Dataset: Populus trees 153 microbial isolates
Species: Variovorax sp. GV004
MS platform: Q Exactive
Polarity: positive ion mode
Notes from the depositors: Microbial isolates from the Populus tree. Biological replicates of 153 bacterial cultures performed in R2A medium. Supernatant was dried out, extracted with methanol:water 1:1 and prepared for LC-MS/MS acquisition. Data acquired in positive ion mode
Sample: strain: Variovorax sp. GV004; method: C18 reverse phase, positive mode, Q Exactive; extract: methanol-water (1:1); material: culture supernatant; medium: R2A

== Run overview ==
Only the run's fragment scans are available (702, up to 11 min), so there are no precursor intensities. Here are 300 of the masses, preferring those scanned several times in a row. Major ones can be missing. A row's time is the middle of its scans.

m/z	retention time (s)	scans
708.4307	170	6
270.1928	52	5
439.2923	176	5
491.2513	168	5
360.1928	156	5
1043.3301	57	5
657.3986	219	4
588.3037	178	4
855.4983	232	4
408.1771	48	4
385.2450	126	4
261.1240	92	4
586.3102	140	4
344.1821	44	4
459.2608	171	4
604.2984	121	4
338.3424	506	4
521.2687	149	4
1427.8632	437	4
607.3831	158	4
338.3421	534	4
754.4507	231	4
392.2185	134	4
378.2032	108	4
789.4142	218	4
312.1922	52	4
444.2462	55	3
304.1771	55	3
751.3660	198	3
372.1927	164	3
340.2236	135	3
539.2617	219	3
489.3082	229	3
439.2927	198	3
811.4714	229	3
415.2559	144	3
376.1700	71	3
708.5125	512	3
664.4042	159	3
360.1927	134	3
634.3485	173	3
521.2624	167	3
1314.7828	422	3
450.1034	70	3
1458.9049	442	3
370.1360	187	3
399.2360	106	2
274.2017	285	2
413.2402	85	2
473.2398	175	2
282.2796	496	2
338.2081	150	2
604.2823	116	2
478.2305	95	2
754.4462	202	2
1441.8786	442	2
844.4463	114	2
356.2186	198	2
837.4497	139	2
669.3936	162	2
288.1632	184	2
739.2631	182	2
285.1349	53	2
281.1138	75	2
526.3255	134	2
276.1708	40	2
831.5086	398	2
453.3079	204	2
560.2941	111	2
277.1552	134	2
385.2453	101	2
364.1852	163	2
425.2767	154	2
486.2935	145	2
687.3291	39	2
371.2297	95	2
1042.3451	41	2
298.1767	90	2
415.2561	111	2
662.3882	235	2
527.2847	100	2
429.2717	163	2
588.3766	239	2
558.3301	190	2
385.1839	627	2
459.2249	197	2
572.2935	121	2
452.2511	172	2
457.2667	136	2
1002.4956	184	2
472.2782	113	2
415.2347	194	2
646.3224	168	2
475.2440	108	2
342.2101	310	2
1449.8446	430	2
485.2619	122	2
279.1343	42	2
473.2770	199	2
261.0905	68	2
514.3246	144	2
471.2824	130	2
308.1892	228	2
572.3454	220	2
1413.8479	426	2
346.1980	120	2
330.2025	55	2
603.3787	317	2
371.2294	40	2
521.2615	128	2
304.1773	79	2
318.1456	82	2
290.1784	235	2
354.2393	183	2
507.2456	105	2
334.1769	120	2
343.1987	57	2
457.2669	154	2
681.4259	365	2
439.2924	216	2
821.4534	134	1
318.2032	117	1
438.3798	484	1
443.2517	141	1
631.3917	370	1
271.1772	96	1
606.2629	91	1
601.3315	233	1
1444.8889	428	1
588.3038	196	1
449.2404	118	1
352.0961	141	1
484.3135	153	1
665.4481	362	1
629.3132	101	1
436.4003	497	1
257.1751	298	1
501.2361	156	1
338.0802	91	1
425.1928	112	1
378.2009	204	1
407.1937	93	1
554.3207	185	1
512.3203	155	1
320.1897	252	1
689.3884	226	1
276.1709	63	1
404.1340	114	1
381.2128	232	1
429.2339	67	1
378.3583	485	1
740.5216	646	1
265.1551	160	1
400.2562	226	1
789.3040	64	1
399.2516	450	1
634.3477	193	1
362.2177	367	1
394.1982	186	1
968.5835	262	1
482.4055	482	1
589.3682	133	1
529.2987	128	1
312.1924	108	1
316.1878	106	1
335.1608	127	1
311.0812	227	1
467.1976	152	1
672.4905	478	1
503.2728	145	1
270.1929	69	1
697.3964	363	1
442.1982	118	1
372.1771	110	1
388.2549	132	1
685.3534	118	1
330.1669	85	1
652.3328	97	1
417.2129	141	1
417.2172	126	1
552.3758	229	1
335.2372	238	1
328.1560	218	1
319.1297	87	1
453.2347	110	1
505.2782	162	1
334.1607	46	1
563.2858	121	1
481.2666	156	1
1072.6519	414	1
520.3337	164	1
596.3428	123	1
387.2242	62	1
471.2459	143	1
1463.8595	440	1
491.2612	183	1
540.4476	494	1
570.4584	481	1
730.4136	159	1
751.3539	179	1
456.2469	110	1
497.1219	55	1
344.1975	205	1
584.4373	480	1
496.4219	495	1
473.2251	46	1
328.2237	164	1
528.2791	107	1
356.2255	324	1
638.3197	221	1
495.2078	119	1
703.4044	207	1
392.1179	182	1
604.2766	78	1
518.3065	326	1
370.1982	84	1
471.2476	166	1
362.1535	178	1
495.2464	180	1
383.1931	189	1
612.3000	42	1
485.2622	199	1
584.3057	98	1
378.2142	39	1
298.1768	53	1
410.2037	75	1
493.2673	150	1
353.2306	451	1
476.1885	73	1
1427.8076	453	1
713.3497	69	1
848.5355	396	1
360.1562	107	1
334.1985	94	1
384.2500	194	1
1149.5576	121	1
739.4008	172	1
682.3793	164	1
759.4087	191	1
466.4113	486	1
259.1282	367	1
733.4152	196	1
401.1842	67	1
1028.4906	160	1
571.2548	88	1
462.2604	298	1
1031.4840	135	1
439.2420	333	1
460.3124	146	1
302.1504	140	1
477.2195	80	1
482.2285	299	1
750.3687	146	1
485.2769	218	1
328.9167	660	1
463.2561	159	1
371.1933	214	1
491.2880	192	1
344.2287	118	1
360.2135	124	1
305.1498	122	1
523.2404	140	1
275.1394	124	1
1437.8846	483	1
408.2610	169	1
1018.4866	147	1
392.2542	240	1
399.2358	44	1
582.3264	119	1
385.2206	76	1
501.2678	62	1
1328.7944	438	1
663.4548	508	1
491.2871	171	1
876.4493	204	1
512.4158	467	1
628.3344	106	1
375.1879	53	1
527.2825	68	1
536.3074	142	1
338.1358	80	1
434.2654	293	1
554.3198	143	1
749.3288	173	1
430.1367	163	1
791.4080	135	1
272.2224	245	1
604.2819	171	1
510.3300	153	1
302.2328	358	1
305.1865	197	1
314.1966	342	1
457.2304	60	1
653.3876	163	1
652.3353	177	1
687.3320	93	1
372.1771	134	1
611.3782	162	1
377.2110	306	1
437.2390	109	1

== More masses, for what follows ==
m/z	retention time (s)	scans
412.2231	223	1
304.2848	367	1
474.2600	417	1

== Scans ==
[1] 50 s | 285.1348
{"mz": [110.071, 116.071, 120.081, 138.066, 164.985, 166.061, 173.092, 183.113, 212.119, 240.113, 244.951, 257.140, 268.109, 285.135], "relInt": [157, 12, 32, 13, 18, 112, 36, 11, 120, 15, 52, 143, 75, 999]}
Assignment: [M+H]+ of C15H16N4O2; a weak lead is CYCLO(-HIS-PHE), O=C1NC(Cc2cnc[nH]2)C(=O)NC1Cc1ccccc1 or something close to it. Confidence 0.65. Class: Carboxylic acids and derivatives.
Assigned peaks: 110.071 C5H8N3+; 116.071 C5H10NO2+; 120.081 C8H10N+; 138.066 C6H8N3O+; 166.061 C7H8N3O2+; 212.119 C13H14N3+ loss of C2H3NO2; 240.113 C14H14N3O+ loss of CH3NO; 257.140 C14H17N4O+ loss of CO; 268.109 C15H14N3O2+ loss of NH3; 285.135 C15H17N4O2+ precursor

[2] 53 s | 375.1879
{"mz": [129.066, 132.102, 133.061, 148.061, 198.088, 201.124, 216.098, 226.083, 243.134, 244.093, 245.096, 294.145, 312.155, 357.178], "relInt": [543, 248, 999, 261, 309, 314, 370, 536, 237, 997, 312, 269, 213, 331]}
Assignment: [M+H]+ of C15H26N4O7; a weak lead is Glu-Asn-Ile, CCC(C)C(NC(=O)C(CC(N)=O)NC(=O)C(N)CCC(=O)O)C(=O)O or something close to it. Confidence 0.51.
Assigned peaks: 129.066 C5H9N2O2+; 132.102 C6H14NO2+; 133.061 C4H9N2O3+; 148.061 C5H10NO4+; 198.088 C8H12N3O3+; 201.124 C9H17N2O3+; 216.098 C8H14N3O4+; 226.083 C9H12N3O4+; 243.134 C11H19N2O4+; 244.093 C9H14N3O5+; 294.145 C14H20N3O4+; 312.155 C14H22N3O5+ loss of CH5NO2; 357.178 C15H25N4O6+ loss of H2O

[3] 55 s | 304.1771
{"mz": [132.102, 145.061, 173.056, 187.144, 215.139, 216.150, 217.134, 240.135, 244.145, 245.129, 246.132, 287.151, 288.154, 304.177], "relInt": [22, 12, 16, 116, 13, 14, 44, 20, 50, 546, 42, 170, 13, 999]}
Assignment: [M+H]+ of C15H21N5O2; a weak lead is N=C(N)NCCCC1NC(=O)C(Cc2ccccc2)NC1=O or something close to it. Confidence 0.63. Class: Carboxylic acids and derivatives.
Assigned peaks: 132.102 C6H14NO2+; 187.144 C9H19N2O2+; 217.134 C13H17N2O+ loss of C2H5N3O; 244.145 C14H18N3O+ loss of CH4N2O; 245.129 C14H17N2O2+ loss of CH5N3; 287.151 C15H19N4O2+ loss of NH3; 304.177 C15H22N5O2+ precursor

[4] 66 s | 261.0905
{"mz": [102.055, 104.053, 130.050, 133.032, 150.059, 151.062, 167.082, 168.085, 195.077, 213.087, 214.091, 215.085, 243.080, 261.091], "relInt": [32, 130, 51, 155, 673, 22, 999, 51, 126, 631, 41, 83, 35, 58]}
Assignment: Neutral formula C10H16N2O4S ([M+H]+); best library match PyroGlu-Met, SMILES CSCCC(NC(=O)C1CCC(=O)N1)C(=O)O. Belongs to Organic acids and derivatives > Carboxylic acids and derivatives.
Assigned peaks: 102.055 C4H8NO2+; 104.053 C4H10NS+; 130.050 C5H8NO3+; 133.032 C5H9O2S+; 150.059 C5H12NO2S+; 167.082 C8H11N2O2+ loss of C2H6O2S; 195.077 C9H11N2O3+; 213.087 C9H13N2O4+ loss of CH4S; 215.085 C9H15N2O2S+ loss of CH2O2; 243.080 C10H15N2O3S+ loss of H2O; 261.091 C10H17N2O4S+ precursor

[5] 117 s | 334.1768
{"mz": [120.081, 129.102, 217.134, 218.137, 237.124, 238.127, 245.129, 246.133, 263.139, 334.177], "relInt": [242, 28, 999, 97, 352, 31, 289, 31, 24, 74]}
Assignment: [M+H]+ of C17H23N3O4; a weak lead is Pro-Phe-Ala, CC(NC(=O)C(Cc1ccccc1)NC(=O)C1CCCN1)C(=O)O or something close to it. Confidence 0.52. Class: Polypeptides.
Assigned peaks: 120.081 C8H10N+; 217.134 C13H17N2O+; 237.124 C12H17N2O3+ loss of C5H7NO; 245.129 C14H17N2O2+ loss of C3H7NO2; 334.177 C17H24N3O4+ precursor
Chance of each structure for C17H23N3O4 [M+H]+: 39% Pro-Phe-Ala, CC(NC(=O)C(Cc1ccccc1)NC(=O)C1CCCN1)C(=O)O; 61% not listed

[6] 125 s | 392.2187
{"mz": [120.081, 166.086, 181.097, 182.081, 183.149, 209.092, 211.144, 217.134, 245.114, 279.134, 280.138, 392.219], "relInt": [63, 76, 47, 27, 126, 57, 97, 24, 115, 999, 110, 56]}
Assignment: [M+H]+ of C20H29N3O5; a weak lead is Ile-Pro-Tyr, CCC(C)C(N)C(=O)N1CCCC1C(=O)NC(Cc1ccc(O)cc1)C(=O)O or something close to it. Confidence 0.52. Class: Carboxylic acids and derivatives.
Assigned peaks: 120.081 C8H10N+; 166.086 C9H12NO2+; 181.097 C9H13N2O2+; 183.149 C10H19N2O+; 209.092 C10H13N2O3+; 211.144 C11H19N2O2+; 245.114 C10H17N2O5+; 279.134 C14H19N2O4+; 392.219 C20H30N3O5+ precursor
Chance of each structure for C20H29N3O5 [M+H]+: 16% Ile-Pro-Tyr, CCC(C)C(N)C(=O)N1CCCC1C(=O)NC(Cc1ccc(O)cc1)C(=O)O; 11% Leu-Pro-Tyr, CC(C)CC(N)C(=O)N1CCCC1C(=O)NC(Cc1ccc(O)cc1)C(=O)O; 73% not listed

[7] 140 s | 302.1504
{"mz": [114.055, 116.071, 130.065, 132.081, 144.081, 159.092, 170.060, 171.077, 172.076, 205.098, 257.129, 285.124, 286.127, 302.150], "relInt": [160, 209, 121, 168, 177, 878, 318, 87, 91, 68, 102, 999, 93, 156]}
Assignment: Level 3: C16H19N3O3 | [M+H]+ | trp-pro or isomer | NC(Cc1c[nH]c2ccccc12)C(=O)N1CCCC1C(=O)O. Class: Organic acids and derivatives > Carboxylic acids and derivatives.
Assigned peaks: 132.081 C9H10N+; 144.081 C10H10N+; 159.092 C10H11N2+; 170.060 C11H8NO+; 257.129 C15H17N2O2+ loss of CH3NO; 285.124 C16H17N2O3+ loss of NH3; 302.150 C16H20N3O3+ precursor

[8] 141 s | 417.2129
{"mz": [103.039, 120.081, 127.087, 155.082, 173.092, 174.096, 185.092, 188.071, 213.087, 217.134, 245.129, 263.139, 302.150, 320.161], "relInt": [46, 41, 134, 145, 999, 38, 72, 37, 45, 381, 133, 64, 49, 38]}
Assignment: [M+H]+ of C21H28N4O5; a weak lead is O=C(O)CNC(=O)C1CCCN1C(=O)C(Cc1ccccc1)NC(=O)C1CCCN1 or something close to it. Confidence 0.52.
Assigned peaks: 103.039 C4H7O3+; 120.081 C8H10N+; 127.087 C6H11N2O+; 155.082 C7H11N2O2+; 173.092 C7H13N2O3+; 185.092 C8H13N2O3+; 213.087 C9H13N2O4+; 217.134 C13H17N2O+; 245.129 C14H17N2O2+; 263.139 C14H19N2O3+; 302.150 C16H20N3O3+

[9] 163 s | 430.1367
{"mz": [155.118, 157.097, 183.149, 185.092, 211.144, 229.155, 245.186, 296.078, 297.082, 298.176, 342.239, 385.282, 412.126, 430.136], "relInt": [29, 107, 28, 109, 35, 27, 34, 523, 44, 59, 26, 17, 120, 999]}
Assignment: Tentatively O=c1[nH]c(=O)c2nc(-c3c[nH]c4ccccc34)c(=O)n(CC(O)C(O)C(O)CO)c2[nH]1 (C19H19N5O7, [M+H]+). Confidence 0.56. Class: Pteridines and derivatives.
Assigned peaks: 157.097 C7H13N2O2+; 185.092 C8H13N2O3+; 296.078 C14H10N5O3+; 412.126 C19H18N5O6+ loss of H2O; 430.136 C19H20N5O7+ precursor
Chance of each structure for C19H19N5O7 [M+H]+: 56% O=c1[nH]c(=O)c2nc(-c3c[nH]c4ccccc34)c(=O)n(CC(O)C(O)C(O)CO)c2[nH]1; 44% not listed

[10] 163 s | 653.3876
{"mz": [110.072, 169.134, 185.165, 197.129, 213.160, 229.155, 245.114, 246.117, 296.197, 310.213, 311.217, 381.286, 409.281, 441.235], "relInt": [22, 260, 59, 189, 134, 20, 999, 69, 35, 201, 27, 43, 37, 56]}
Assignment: [M+H]+ of C31H52N6O9; a weak lead is CC(C)CC(NC(=O)C(N)C(C)C)C(=O)N1CCCC1C(=O)NC(C(=O)N1CCCC1C(=O)NC(CCC(=O)O)C(=O)O)C(C)C or something close to it. Confidence 0.57.
Assigned peaks: 169.134 C9H17N2O+; 185.165 C10H21N2O+; 197.129 C10H17N2O2+; 213.160 C11H21N2O2+; 245.114 C10H17N2O5+; 310.213 C16H28N3O3+; 441.235 C20H33N4O7+

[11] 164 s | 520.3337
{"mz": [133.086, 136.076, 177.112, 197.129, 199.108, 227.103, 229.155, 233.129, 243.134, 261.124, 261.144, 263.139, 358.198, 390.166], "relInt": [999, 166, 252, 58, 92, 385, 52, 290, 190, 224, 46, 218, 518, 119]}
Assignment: [M+NH4]+ of C22H46O12; probably undecaethylene glycol, OCCOCCOCCOCCOCCOCCOCCOCCOCCOCCOCCO or a near isomer. Much of the strong signal is not assigned to this ion.

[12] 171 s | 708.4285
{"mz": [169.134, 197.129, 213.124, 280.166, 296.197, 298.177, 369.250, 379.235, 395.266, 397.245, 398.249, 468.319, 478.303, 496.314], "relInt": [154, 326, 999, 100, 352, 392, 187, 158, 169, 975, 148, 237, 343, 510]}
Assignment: [M+H]+ of C34H57N7O9; probably CC(C)C(NC(=O)C(NC(=O)C1CCCN1C(=O)C(N)C(C)O)C(C)C)C(=O)NC(C(=O)N1CCCC1C(=O)N1CCCC1C(=O)O)C(C)C or a near isomer. Confidence 0.80. Class: Polypeptides.
Assigned peaks: 169.134 C9H17N2O+; 197.129 C10H17N2O2+; 213.124 C10H17N2O3+; 280.166 C14H22N3O3+; 296.197 C15H26N3O3+; 369.250 C18H33N4O4+; 379.235 C19H31N4O4+; 395.266 C20H35N4O4+; 397.245 C19H33N4O5+; 496.314 C24H42N5O6+

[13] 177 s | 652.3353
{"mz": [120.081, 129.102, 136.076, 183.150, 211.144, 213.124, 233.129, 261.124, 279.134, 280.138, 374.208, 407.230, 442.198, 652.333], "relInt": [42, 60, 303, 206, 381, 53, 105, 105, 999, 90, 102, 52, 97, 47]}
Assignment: [M+H]+ of C34H45N5O8; a weak lead is CC(C)CC(N)C(=O)N1CCCC1C(=O)NC(Cc1ccc(O)cc1)C(=O)N1CCCC1C(=O)NC(Cc1ccc(O)cc1)C(=O)O or something close to it. Confidence 0.51.
Assigned peaks: 120.081 C8H10N+; 136.076 C8H10NO+; 183.150 C10H19N2O+; 211.144 C11H19N2O2+; 213.124 C10H17N2O3+; 233.129 C13H17N2O2+; 261.124 C14H17N2O3+; 279.134 C14H19N2O4+; 374.208 C20H28N3O4+; 407.230 C20H31N4O5+; 442.198 C23H28N3O6+; 652.333 C34H46N5O8+ precursor
Chance of each structure for C34H45N5O8 [M+H]+: 24% CC(C)CC(N)C(=O)N1CCCC1C(=O)NC(Cc1ccc(O)cc1)C(=O)N1CCCC1C(=O)NC(Cc1ccc(O)cc1)C(=O)O; 4% CCC(C)C(N)C(=O)N1CCCC1C(=O)NC(Cc1ccc(O)cc1)C(=O)N1CCCC1C(=O)NC(Cc1ccc(O)cc1)C(=O)O (in silico); 72% not listed

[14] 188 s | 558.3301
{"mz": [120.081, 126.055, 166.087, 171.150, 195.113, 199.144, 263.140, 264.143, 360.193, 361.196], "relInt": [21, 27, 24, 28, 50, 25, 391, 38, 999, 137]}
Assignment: [M+H]+ of C29H43N5O6; probably CC(C)C(N)C(=O)NC(C(=O)N1CCCC1C(=O)N1CCCC1C(=O)NC(Cc1ccccc1)C(=O)O)C(C)C or a near isomer. Confidence 0.78. Class: Polypeptides.
Assigned peaks: 195.113 C10H15N2O2+; 263.140 C14H19N2O3+; 360.193 C19H26N3O4+

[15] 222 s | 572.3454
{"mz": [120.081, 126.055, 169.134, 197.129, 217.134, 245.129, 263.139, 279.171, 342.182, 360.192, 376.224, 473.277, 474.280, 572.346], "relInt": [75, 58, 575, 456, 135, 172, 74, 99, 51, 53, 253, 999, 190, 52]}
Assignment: [M+H]+ of C30H45N5O6; a weak lead is CC(C)CC(NC(=O)C(Cc1ccccc1)NC(=O)C1CCCN1C(=O)C1CCCN1C(=O)C(N)C(C)C)C(=O)O or something close to it. Confidence 0.58. Class: Polypeptides.
Assigned peaks: 120.081 C8H10N+; 126.055 C6H8NO2+; 169.134 C9H17N2O+; 197.129 C10H17N2O2+; 217.134 C13H17N2O+; 245.129 C14H17N2O2+; 263.139 C14H19N2O3+; 279.171 C15H23N2O3+; 342.182 C19H24N3O3+; 360.192 C19H26N3O4+; 376.224 C20H30N3O4+; 473.277 C25H37N4O5+ loss of C5H9NO; 572.346 C30H46N5O6+ precursor

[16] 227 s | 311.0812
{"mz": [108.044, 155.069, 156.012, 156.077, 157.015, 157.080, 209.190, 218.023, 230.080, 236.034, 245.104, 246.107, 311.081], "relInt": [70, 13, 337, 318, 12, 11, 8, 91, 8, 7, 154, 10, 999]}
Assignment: Level 2: Sulfadimethoxine | C12H14N4O4S | [M+H]+ | COc1cc(NS(=O)(=O)c2ccc(N)cc2)nc(OC)n1 Isomers are not excluded. Belongs to Benzenoids / Benzene and substituted derivatives.
Assigned peaks: 108.044 C6H6NO+; 156.012 C6H6NO2S+; 156.077 C6H10N3O2+; 218.023 C6H8N3O4S+ loss of C6H7N; 245.104 C12H13N4O2+ loss of H2O2S; 311.081 C12H15N4O4S+ precursor

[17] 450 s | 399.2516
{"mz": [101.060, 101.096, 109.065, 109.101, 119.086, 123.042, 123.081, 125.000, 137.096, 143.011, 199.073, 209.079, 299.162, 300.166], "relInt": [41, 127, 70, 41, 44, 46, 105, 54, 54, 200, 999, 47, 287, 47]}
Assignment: [M+H]+ of C18H39O7P, probably Tri(butoxyethyl)phosphate, CCCCOCCOP(=O)(OCCOCCCC)OCCOCCCC. Confidence 0.87. Class: Organic phosphoric acids and derivatives.
Assigned peaks: 101.060 C5H9O2+; 101.096 C6H13O+; 109.065 C7H9O+; 109.101 C8H13+; 119.086 C9H11+; 123.081 C8H11O+; 125.000 C2H6O4P+; 137.096 C9H13O+; 143.011 C2H8O5P+; 199.073 C6H16O5P+; 299.162 C12H28O6P+
Chance of each structure for C18H39O7P [M+H]+: 87% Tri(butoxyethyl)phosphate, CCCCOCCOP(=O)(OCCOCCCC)OCCOCCCC; 13% not listed

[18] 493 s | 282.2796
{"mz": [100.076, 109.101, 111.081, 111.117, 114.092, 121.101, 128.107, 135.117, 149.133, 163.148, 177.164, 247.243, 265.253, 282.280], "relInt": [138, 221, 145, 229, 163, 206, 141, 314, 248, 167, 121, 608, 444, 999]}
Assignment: Tentatively the lipid FA 18:1 amide (C18H35NO, [M+H]+). Confidence 0.52.
Assigned peaks: 100.076 C5H10NO+; 109.101 C8H13+; 111.081 C7H11O+; 111.117 C8H15+; 114.092 C6H12NO+; 121.101 C9H13+; 128.107 C7H14NO+; 135.117 C10H15+; 149.133 C11H17+; 247.243 C18H31+ loss of H2O + NH3; 265.253 C18H33O+ loss of NH3; 282.280 C18H36NO+ precursor

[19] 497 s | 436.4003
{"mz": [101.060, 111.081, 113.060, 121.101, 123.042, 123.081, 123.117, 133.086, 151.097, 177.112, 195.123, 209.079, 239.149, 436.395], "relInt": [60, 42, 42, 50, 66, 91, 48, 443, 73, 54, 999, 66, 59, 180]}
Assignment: [M+NH4]+ of C24H50O5; a weak lead is 2-[2-[2-(2-hexadecoxyethoxy)ethoxy]ethoxy]ethanol, CCCCCCCCCCCCCCCCOCCOCCOCCOCCO or something close to it. Confidence 0.68. Class: Organooxygen compounds.
Assigned peaks: 101.060 C5H9O2+; 111.081 C7H11O+; 113.060 C6H9O2+; 121.101 C9H13+; 123.081 C8H11O+; 123.117 C9H15+; 151.097 C6H15O4+; 195.123 C8H19O5+

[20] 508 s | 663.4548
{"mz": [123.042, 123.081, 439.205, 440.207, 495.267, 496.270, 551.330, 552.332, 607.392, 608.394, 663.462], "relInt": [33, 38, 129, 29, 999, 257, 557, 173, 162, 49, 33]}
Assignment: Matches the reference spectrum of Tris(2,4-di-tert-butylphenyl)phosphate. Formula C42H63O4P, ion [M+H]+, structure CC(C)(C)c1ccc(OP(=O)(Oc2ccc(C(C)(C)C)cc2C(C)(C)C)Oc2ccc(C(C)(C)C)cc2C(C)(C)C)c(C(C)(C)C)c1. A positional isomer or stereoisomer could give the same spectrum. Compound class: Organic acids and derivatives > Organic phosphoric acids and derivatives.
Assigned peaks: 439.205 C26H32O4P+; 495.267 C30H40O4P+; 551.330 C34H48O4P+; 607.392 C38H56O4P+ loss of C4H8

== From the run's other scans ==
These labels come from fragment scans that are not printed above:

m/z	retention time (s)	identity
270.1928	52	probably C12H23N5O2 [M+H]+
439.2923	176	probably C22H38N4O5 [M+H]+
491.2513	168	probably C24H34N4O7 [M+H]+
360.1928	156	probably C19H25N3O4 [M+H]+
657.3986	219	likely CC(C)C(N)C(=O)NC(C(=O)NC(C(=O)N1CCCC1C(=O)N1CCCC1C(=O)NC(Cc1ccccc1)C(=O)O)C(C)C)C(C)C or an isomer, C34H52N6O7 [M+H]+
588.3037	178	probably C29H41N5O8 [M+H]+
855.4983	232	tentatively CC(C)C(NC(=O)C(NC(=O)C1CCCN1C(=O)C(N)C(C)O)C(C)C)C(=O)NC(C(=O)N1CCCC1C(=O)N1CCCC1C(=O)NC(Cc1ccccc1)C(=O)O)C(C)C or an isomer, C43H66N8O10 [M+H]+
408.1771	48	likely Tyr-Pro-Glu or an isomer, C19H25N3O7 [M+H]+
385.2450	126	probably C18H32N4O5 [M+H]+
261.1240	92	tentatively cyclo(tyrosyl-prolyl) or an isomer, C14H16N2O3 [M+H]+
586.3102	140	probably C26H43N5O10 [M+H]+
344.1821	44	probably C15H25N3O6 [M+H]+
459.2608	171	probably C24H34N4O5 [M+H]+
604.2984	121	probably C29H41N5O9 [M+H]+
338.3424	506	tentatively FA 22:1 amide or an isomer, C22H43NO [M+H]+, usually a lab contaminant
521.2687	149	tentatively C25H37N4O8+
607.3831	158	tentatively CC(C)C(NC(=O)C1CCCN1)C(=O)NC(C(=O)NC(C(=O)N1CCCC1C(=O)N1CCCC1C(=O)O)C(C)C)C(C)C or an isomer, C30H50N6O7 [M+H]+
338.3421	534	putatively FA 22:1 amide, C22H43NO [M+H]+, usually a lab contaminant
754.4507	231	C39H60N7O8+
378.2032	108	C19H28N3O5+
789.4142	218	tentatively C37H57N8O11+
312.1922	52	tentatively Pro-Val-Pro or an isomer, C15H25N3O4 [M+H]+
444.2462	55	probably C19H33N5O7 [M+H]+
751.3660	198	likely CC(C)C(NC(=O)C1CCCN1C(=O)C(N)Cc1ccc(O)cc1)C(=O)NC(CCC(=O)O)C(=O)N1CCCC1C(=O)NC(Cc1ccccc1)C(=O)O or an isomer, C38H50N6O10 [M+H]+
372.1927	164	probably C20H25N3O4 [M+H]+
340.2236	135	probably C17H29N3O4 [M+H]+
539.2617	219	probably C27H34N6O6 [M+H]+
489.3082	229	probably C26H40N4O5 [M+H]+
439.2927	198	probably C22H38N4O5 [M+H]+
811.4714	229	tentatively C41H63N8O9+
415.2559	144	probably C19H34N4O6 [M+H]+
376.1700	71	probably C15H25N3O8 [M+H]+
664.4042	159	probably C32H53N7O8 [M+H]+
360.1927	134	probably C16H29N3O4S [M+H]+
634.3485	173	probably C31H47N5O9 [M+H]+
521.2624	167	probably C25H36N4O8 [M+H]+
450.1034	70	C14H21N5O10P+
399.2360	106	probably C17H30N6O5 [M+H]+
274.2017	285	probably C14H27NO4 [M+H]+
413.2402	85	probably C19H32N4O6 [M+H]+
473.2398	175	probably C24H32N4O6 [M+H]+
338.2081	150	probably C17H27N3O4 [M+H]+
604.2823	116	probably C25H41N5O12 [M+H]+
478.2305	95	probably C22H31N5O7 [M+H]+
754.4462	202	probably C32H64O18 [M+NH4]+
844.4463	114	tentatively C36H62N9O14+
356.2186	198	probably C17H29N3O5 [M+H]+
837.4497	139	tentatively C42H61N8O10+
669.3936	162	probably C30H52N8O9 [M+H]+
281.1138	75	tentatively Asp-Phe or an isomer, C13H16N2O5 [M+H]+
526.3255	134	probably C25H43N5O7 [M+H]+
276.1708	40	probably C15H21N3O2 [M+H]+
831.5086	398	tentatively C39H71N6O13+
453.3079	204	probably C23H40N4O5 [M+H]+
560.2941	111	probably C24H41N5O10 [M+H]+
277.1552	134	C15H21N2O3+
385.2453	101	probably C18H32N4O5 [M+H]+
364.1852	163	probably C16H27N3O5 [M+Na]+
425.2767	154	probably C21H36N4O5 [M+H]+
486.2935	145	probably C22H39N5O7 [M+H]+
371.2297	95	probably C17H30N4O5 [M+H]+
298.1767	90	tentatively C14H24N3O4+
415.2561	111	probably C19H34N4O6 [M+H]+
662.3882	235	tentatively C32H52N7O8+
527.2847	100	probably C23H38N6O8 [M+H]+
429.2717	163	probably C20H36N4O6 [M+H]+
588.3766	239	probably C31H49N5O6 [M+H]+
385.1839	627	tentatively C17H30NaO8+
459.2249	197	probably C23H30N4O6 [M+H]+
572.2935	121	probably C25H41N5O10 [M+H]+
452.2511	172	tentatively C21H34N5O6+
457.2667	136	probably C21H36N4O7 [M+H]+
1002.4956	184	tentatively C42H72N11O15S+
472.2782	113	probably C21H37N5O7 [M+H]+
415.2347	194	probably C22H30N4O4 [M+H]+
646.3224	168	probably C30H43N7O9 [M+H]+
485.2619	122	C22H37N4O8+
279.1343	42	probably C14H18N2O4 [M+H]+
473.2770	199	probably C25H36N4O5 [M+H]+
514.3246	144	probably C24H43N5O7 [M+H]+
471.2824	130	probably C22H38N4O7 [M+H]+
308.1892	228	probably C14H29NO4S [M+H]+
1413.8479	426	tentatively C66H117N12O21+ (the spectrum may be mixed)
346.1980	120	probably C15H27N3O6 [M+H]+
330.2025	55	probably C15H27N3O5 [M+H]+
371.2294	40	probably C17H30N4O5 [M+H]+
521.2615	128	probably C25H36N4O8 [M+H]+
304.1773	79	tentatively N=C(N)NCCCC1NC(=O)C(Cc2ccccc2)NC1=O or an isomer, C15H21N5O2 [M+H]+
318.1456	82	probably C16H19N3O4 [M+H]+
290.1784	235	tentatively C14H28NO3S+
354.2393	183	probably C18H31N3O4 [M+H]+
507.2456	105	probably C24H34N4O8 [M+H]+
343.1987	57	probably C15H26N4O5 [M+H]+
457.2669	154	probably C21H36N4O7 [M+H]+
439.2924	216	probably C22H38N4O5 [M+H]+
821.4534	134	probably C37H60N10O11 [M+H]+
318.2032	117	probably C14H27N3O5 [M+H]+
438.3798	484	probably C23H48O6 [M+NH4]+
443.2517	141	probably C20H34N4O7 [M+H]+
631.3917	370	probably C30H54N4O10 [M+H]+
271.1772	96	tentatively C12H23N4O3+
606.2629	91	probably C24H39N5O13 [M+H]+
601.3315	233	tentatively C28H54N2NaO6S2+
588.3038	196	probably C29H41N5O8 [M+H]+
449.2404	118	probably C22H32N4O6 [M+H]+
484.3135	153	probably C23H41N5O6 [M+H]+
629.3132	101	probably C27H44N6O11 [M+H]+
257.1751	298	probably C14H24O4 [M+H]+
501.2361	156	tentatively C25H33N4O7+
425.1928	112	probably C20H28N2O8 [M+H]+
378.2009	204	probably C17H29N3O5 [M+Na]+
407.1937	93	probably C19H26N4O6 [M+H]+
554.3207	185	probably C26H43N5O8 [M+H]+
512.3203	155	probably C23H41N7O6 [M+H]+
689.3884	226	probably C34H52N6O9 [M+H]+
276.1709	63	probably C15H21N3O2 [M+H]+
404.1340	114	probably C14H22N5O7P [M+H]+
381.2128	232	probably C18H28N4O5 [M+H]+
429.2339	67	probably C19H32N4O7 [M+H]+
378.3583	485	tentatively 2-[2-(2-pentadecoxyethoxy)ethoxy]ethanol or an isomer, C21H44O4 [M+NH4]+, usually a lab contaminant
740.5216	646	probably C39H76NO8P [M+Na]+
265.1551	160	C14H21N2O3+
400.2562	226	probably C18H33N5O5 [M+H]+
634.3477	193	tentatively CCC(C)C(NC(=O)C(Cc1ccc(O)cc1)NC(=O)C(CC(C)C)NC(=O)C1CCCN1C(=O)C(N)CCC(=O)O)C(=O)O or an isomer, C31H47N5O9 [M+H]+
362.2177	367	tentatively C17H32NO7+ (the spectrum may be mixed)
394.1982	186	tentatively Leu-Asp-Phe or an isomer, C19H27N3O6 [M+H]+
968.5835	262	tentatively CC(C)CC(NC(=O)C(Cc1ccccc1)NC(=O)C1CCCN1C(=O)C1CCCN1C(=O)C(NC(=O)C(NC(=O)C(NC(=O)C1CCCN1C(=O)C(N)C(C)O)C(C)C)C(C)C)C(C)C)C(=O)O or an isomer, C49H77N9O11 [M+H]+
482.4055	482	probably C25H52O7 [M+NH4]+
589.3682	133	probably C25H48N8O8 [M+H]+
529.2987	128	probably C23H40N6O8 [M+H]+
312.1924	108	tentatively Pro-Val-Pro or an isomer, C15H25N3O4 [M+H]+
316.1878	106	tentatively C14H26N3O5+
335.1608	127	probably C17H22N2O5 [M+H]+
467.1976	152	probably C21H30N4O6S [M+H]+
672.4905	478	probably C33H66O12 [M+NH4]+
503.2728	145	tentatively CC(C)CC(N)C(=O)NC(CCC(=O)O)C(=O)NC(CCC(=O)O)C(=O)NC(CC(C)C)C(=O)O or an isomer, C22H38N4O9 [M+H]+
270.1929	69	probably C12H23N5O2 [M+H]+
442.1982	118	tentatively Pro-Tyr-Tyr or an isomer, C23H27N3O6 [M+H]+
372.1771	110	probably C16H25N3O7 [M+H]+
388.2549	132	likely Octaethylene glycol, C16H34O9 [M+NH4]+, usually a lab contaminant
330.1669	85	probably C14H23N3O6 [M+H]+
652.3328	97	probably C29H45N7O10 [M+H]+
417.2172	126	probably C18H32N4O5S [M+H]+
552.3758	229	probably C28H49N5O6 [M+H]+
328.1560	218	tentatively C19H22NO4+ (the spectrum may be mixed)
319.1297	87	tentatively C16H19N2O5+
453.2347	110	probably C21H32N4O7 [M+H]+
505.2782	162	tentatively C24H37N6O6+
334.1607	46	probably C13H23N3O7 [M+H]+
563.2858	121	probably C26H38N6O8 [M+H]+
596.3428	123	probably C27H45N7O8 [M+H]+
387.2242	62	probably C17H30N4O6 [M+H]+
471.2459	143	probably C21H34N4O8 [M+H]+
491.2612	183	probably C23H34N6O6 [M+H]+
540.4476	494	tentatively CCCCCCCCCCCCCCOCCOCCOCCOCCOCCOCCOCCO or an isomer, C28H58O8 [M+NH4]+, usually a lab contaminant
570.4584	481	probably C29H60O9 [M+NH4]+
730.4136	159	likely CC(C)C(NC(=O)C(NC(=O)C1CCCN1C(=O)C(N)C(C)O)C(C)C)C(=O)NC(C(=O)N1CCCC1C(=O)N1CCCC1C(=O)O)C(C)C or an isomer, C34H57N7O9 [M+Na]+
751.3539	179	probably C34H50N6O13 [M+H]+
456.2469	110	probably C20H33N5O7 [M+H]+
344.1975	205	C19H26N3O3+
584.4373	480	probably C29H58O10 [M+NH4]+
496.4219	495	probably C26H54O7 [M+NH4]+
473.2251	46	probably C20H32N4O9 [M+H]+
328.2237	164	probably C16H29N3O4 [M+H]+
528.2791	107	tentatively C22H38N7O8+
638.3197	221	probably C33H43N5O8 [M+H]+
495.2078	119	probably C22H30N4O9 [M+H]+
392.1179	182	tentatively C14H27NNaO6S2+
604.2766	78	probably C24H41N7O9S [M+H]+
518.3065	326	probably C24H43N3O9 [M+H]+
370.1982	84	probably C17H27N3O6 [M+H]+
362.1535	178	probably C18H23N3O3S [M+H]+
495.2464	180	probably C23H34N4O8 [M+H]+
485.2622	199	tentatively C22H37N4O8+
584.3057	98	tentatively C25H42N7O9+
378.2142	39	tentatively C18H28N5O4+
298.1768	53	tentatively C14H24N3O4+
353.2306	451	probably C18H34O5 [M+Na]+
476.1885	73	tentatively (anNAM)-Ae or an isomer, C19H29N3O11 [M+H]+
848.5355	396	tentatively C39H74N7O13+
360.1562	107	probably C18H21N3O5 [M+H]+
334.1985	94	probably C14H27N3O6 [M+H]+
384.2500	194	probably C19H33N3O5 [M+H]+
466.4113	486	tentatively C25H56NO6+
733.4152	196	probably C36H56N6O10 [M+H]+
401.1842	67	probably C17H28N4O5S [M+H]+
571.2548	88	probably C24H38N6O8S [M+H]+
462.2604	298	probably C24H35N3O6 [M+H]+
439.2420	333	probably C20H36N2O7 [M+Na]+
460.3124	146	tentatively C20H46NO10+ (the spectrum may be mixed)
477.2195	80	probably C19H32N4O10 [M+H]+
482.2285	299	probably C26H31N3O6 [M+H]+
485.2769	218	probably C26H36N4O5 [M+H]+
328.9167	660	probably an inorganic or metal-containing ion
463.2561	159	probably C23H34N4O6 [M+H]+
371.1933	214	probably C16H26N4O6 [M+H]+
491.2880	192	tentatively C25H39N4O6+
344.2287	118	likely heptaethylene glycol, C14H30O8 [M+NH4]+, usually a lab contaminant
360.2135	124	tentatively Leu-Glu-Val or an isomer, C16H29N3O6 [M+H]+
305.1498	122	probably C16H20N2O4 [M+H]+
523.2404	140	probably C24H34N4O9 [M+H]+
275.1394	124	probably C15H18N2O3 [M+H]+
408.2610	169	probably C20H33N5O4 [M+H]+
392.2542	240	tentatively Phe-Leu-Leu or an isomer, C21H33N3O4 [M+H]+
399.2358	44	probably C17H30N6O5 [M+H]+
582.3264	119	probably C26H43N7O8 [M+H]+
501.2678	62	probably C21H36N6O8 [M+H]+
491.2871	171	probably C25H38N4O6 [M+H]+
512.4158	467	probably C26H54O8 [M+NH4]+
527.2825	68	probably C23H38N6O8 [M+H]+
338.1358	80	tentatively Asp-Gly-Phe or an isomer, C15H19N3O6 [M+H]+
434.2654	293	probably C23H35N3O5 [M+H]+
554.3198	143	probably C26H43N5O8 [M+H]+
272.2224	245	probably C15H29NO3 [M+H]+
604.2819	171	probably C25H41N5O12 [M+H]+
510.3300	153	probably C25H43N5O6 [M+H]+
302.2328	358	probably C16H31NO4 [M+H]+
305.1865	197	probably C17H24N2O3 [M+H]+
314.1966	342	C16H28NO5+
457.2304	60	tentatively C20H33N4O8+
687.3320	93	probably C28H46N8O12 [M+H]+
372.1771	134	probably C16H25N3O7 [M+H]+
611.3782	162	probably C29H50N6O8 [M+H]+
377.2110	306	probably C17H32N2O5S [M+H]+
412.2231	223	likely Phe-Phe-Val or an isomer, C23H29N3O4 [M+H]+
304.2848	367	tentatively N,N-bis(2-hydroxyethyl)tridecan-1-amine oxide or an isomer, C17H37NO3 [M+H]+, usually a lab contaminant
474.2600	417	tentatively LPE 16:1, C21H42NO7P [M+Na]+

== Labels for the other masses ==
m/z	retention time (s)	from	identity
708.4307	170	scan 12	likely CC(C)C(NC(=O)C(NC(=O)C1CCCN1C(=O)C(N)C(C)O)C(C)C)C(=O)NC(C(=O)N1CCCC1C(=O)N1CCCC1C(=O)O)C(C)C or an isomer, C34H57N7O9 [M+H]+
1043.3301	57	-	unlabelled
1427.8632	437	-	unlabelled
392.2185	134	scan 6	tentatively Ile-Pro-Tyr or an isomer, C20H29N3O5 [M+H]+
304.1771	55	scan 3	tentatively N=C(N)NCCCC1NC(=O)C(Cc2ccccc2)NC1=O or an isomer, C15H21N5O2 [M+H]+
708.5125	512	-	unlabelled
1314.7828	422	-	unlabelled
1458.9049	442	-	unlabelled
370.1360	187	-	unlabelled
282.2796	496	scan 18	tentatively FA 18:1 amide, C18H35NO [M+H]+, usually a lab contaminant
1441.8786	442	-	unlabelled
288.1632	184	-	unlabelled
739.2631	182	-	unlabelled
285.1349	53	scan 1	tentatively CYCLO(-HIS-PHE) or an isomer, C15H16N4O2 [M+H]+
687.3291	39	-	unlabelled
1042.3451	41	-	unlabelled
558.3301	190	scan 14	likely CC(C)C(N)C(=O)NC(C(=O)N1CCCC1C(=O)N1CCCC1C(=O)NC(Cc1ccccc1)C(=O)O)C(C)C or an isomer, C29H43N5O6 [M+H]+
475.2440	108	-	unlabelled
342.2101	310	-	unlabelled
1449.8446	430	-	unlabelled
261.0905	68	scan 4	putatively PyroGlu-Met, C10H16N2O4S [M+H]+
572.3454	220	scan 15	tentatively CC(C)CC(NC(=O)C(Cc1ccccc1)NC(=O)C1CCCN1C(=O)C1CCCN1C(=O)C(N)C(C)C)C(=O)O or an isomer, C30H45N5O6 [M+H]+
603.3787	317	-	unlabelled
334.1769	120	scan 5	tentatively Pro-Phe-Ala or an isomer, C17H23N3O4 [M+H]+
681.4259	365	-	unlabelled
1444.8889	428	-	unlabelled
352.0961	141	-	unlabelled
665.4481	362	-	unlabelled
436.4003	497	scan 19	tentatively 2-[2-[2-(2-hexadecoxyethoxy)ethoxy]ethoxy]ethanol or an isomer, C24H50O5 [M+NH4]+, usually a lab contaminant
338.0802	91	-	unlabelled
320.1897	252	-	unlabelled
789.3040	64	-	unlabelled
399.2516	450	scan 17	likely Tri(butoxyethyl)phosphate, C18H39O7P [M+H]+, usually a lab contaminant
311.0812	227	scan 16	putatively Sulfadimethoxine, C12H14N4O4S [M+H]+, often an added standard
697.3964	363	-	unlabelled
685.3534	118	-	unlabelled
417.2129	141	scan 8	tentatively O=C(O)CNC(=O)C1CCCN1C(=O)C(Cc1ccccc1)NC(=O)C1CCCN1 or an isomer, C21H28N4O5 [M+H]+
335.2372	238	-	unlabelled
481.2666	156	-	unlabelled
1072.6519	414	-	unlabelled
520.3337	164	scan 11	likely undecaethylene glycol or an isomer, C22H46O12 [M+NH4]+ (the spectrum may be mixed), usually a lab contaminant
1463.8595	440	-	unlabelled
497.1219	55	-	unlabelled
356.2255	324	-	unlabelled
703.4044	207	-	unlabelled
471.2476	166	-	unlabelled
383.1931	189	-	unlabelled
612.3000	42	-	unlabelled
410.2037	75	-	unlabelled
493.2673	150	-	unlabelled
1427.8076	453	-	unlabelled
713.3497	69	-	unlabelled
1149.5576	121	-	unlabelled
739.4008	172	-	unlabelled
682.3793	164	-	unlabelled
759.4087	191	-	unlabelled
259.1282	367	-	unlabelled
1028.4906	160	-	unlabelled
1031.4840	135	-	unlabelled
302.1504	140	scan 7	tentatively trp-pro or an isomer, C16H19N3O3 [M+H]+
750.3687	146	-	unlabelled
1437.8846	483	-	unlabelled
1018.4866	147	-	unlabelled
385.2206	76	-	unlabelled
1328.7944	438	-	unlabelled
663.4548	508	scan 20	putatively Tris(2,4-di-tert-butylphenyl)phosphate, C42H63O4P [M+H]+, usually a lab contaminant
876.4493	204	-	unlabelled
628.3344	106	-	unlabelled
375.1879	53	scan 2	tentatively Glu-Asn-Ile or an isomer, C15H26N4O7 [M+H]+
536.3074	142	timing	probably [M+Na]+ of the molecule that gives 514.3246 (C24H43N5O7)
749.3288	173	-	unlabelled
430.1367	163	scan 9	tentatively O=c1[nH]c(=O)c2nc(-c3c[nH]c4ccccc34)c(=O)n(CC(O)C(O)C(O)CO)c2[nH]1, C19H19N5O7 [M+H]+
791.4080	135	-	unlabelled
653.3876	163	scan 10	tentatively CC(C)CC(NC(=O)C(N)C(C)C)C(=O)N1CCCC1C(=O)NC(C(=O)N1CCCC1C(=O)NC(CCC(=O)O)C(=O)O)C(C)C or an isomer, C31H52N6O9 [M+H]+
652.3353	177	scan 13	tentatively CC(C)CC(N)C(=O)N1CCCC1C(=O)NC(Cc1ccc(O)cc1)C(=O)N1CCCC1C(=O)NC(Cc1ccc(O)cc1)C(=O)O or an isomer, C34H45N5O8 [M+H]+
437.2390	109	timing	probably [M+Na]+ of the molecule that gives 415.2561 (C19H34N4O6)

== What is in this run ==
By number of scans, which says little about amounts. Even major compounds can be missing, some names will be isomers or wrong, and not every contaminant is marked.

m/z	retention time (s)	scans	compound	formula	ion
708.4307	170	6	likely CC(C)C(NC(=O)C(NC(=O)C1CCCN1C(=O)C(N)C(C)O)C(C)C)C(=O)NC(C(=O)N1CCCC1C(=O)N1CCCC1C(=O)O)C(C)C or an isomer	C34H57N7O9	[M+H]+
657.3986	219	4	likely CC(C)C(N)C(=O)NC(C(=O)NC(C(=O)N1CCCC1C(=O)N1CCCC1C(=O)NC(Cc1ccccc1)C(=O)O)C(C)C)C(C)C or an isomer	C34H52N6O7	[M+H]+
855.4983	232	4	tentatively CC(C)C(NC(=O)C(NC(=O)C1CCCN1C(=O)C(N)C(C)O)C(C)C)C(=O)NC(C(=O)N1CCCC1C(=O)N1CCCC1C(=O)NC(Cc1ccccc1)C(=O)O)C(C)C or an isomer	C43H66N8O10	[M+H]+
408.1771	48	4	likely Tyr-Pro-Glu or an isomer	C19H25N3O7	[M+H]+
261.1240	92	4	tentatively cyclo(tyrosyl-prolyl) or an isomer	C14H16N2O3	[M+H]+
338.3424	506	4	tentatively FA 22:1 amide or an isomer, usually a lab contaminant	C22H43NO	[M+H]+
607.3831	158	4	tentatively CC(C)C(NC(=O)C1CCCN1)C(=O)NC(C(=O)NC(C(=O)N1CCCC1C(=O)N1CCCC1C(=O)O)C(C)C)C(C)C or an isomer	C30H50N6O7	[M+H]+
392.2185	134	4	tentatively Ile-Pro-Tyr or an isomer	C20H29N3O5	[M+H]+
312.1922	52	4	tentatively Pro-Val-Pro or an isomer	C15H25N3O4	[M+H]+
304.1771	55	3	tentatively N=C(N)NCCCC1NC(=O)C(Cc2ccccc2)NC1=O or an isomer	C15H21N5O2	[M+H]+
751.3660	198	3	likely CC(C)C(NC(=O)C1CCCN1C(=O)C(N)Cc1ccc(O)cc1)C(=O)NC(CCC(=O)O)C(=O)N1CCCC1C(=O)NC(Cc1ccccc1)C(=O)O or an isomer	C38H50N6O10	[M+H]+
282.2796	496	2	tentatively FA 18:1 amide, usually a lab contaminant	C18H35NO	[M+H]+
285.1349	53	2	tentatively CYCLO(-HIS-PHE) or an isomer	C15H16N4O2	[M+H]+
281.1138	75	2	tentatively Asp-Phe or an isomer	C13H16N2O5	[M+H]+
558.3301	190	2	likely CC(C)C(N)C(=O)NC(C(=O)N1CCCC1C(=O)N1CCCC1C(=O)NC(Cc1ccccc1)C(=O)O)C(C)C or an isomer	C29H43N5O6	[M+H]+
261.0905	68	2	putatively PyroGlu-Met	C10H16N2O4S	[M+H]+
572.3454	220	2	tentatively CC(C)CC(NC(=O)C(Cc1ccccc1)NC(=O)C1CCCN1C(=O)C1CCCN1C(=O)C(N)C(C)C)C(=O)O or an isomer	C30H45N5O6	[M+H]+
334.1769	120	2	tentatively Pro-Phe-Ala or an isomer	C17H23N3O4	[M+H]+
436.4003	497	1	tentatively 2-[2-[2-(2-hexadecoxyethoxy)ethoxy]ethoxy]ethanol or an isomer, usually a lab contaminant	C24H50O5	[M+NH4]+
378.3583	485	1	tentatively 2-[2-(2-pentadecoxyethoxy)ethoxy]ethanol or an isomer, usually a lab contaminant	C21H44O4	[M+NH4]+
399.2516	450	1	likely Tri(butoxyethyl)phosphate, usually a lab contaminant	C18H39O7P	[M+H]+
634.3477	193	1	tentatively CCC(C)C(NC(=O)C(Cc1ccc(O)cc1)NC(=O)C(CC(C)C)NC(=O)C1CCCN1C(=O)C(N)CCC(=O)O)C(=O)O or an isomer	C31H47N5O9	[M+H]+
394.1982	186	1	tentatively Leu-Asp-Phe or an isomer	C19H27N3O6	[M+H]+
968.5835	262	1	tentatively CC(C)CC(NC(=O)C(Cc1ccccc1)NC(=O)C1CCCN1C(=O)C1CCCN1C(=O)C(NC(=O)C(NC(=O)C(NC(=O)C1CCCN1C(=O)C(N)C(C)O)C(C)C)C(C)C)C(C)C)C(=O)O or an isomer	C49H77N9O11	[M+H]+
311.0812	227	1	putatively Sulfadimethoxine, often an added standard	C12H14N4O4S	[M+H]+
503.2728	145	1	tentatively CC(C)CC(N)C(=O)NC(CCC(=O)O)C(=O)NC(CCC(=O)O)C(=O)NC(CC(C)C)C(=O)O or an isomer	C22H38N4O9	[M+H]+
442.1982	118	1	tentatively Pro-Tyr-Tyr or an isomer	C23H27N3O6	[M+H]+
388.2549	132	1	likely Octaethylene glycol, usually a lab contaminant	C16H34O9	[M+NH4]+
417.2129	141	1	tentatively O=C(O)CNC(=O)C1CCCN1C(=O)C(Cc1ccccc1)NC(=O)C1CCCN1 or an isomer	C21H28N4O5	[M+H]+
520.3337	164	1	likely undecaethylene glycol or an isomer (the spectrum may be mixed), usually a lab contaminant	C22H46O12	[M+NH4]+
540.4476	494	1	tentatively CCCCCCCCCCCCCCOCCOCCOCCOCCOCCOCCOCCO or an isomer, usually a lab contaminant	C28H58O8	[M+NH4]+
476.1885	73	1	tentatively (anNAM)-Ae or an isomer	C19H29N3O11	[M+H]+
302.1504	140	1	tentatively trp-pro or an isomer	C16H19N3O3	[M+H]+
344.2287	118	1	likely heptaethylene glycol, usually a lab contaminant	C14H30O8	[M+NH4]+
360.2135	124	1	tentatively Leu-Glu-Val or an isomer	C16H29N3O6	[M+H]+
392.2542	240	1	tentatively Phe-Leu-Leu or an isomer	C21H33N3O4	[M+H]+
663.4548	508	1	putatively Tris(2,4-di-tert-butylphenyl)phosphate, usually a lab contaminant	C42H63O4P	[M+H]+
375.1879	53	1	tentatively Glu-Asn-Ile or an isomer	C15H26N4O7	[M+H]+
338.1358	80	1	tentatively Asp-Gly-Phe or an isomer	C15H19N3O6	[M+H]+
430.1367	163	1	tentatively O=c1[nH]c(=O)c2nc(-c3c[nH]c4ccccc34)c(=O)n(CC(O)C(O)C(O)CO)c2[nH]1	C19H19N5O7	[M+H]+
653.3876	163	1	tentatively CC(C)CC(NC(=O)C(N)C(C)C)C(=O)N1CCCC1C(=O)NC(C(=O)N1CCCC1C(=O)NC(CCC(=O)O)C(=O)O)C(C)C or an isomer	C31H52N6O9	[M+H]+
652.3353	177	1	tentatively CC(C)CC(N)C(=O)N1CCCC1C(=O)NC(Cc1ccc(O)cc1)C(=O)N1CCCC1C(=O)NC(Cc1ccc(O)cc1)C(=O)O or an isomer	C34H45N5O8	[M+H]+
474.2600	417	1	tentatively LPE 16:1	C21H42NO7P	[M+Na]+
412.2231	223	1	likely Phe-Phe-Val or an isomer	C23H29N3O4	[M+H]+
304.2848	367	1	tentatively N,N-bis(2-hydroxyethyl)tridecan-1-amine oxide or an isomer, usually a lab contaminant	C17H37NO3	[M+H]+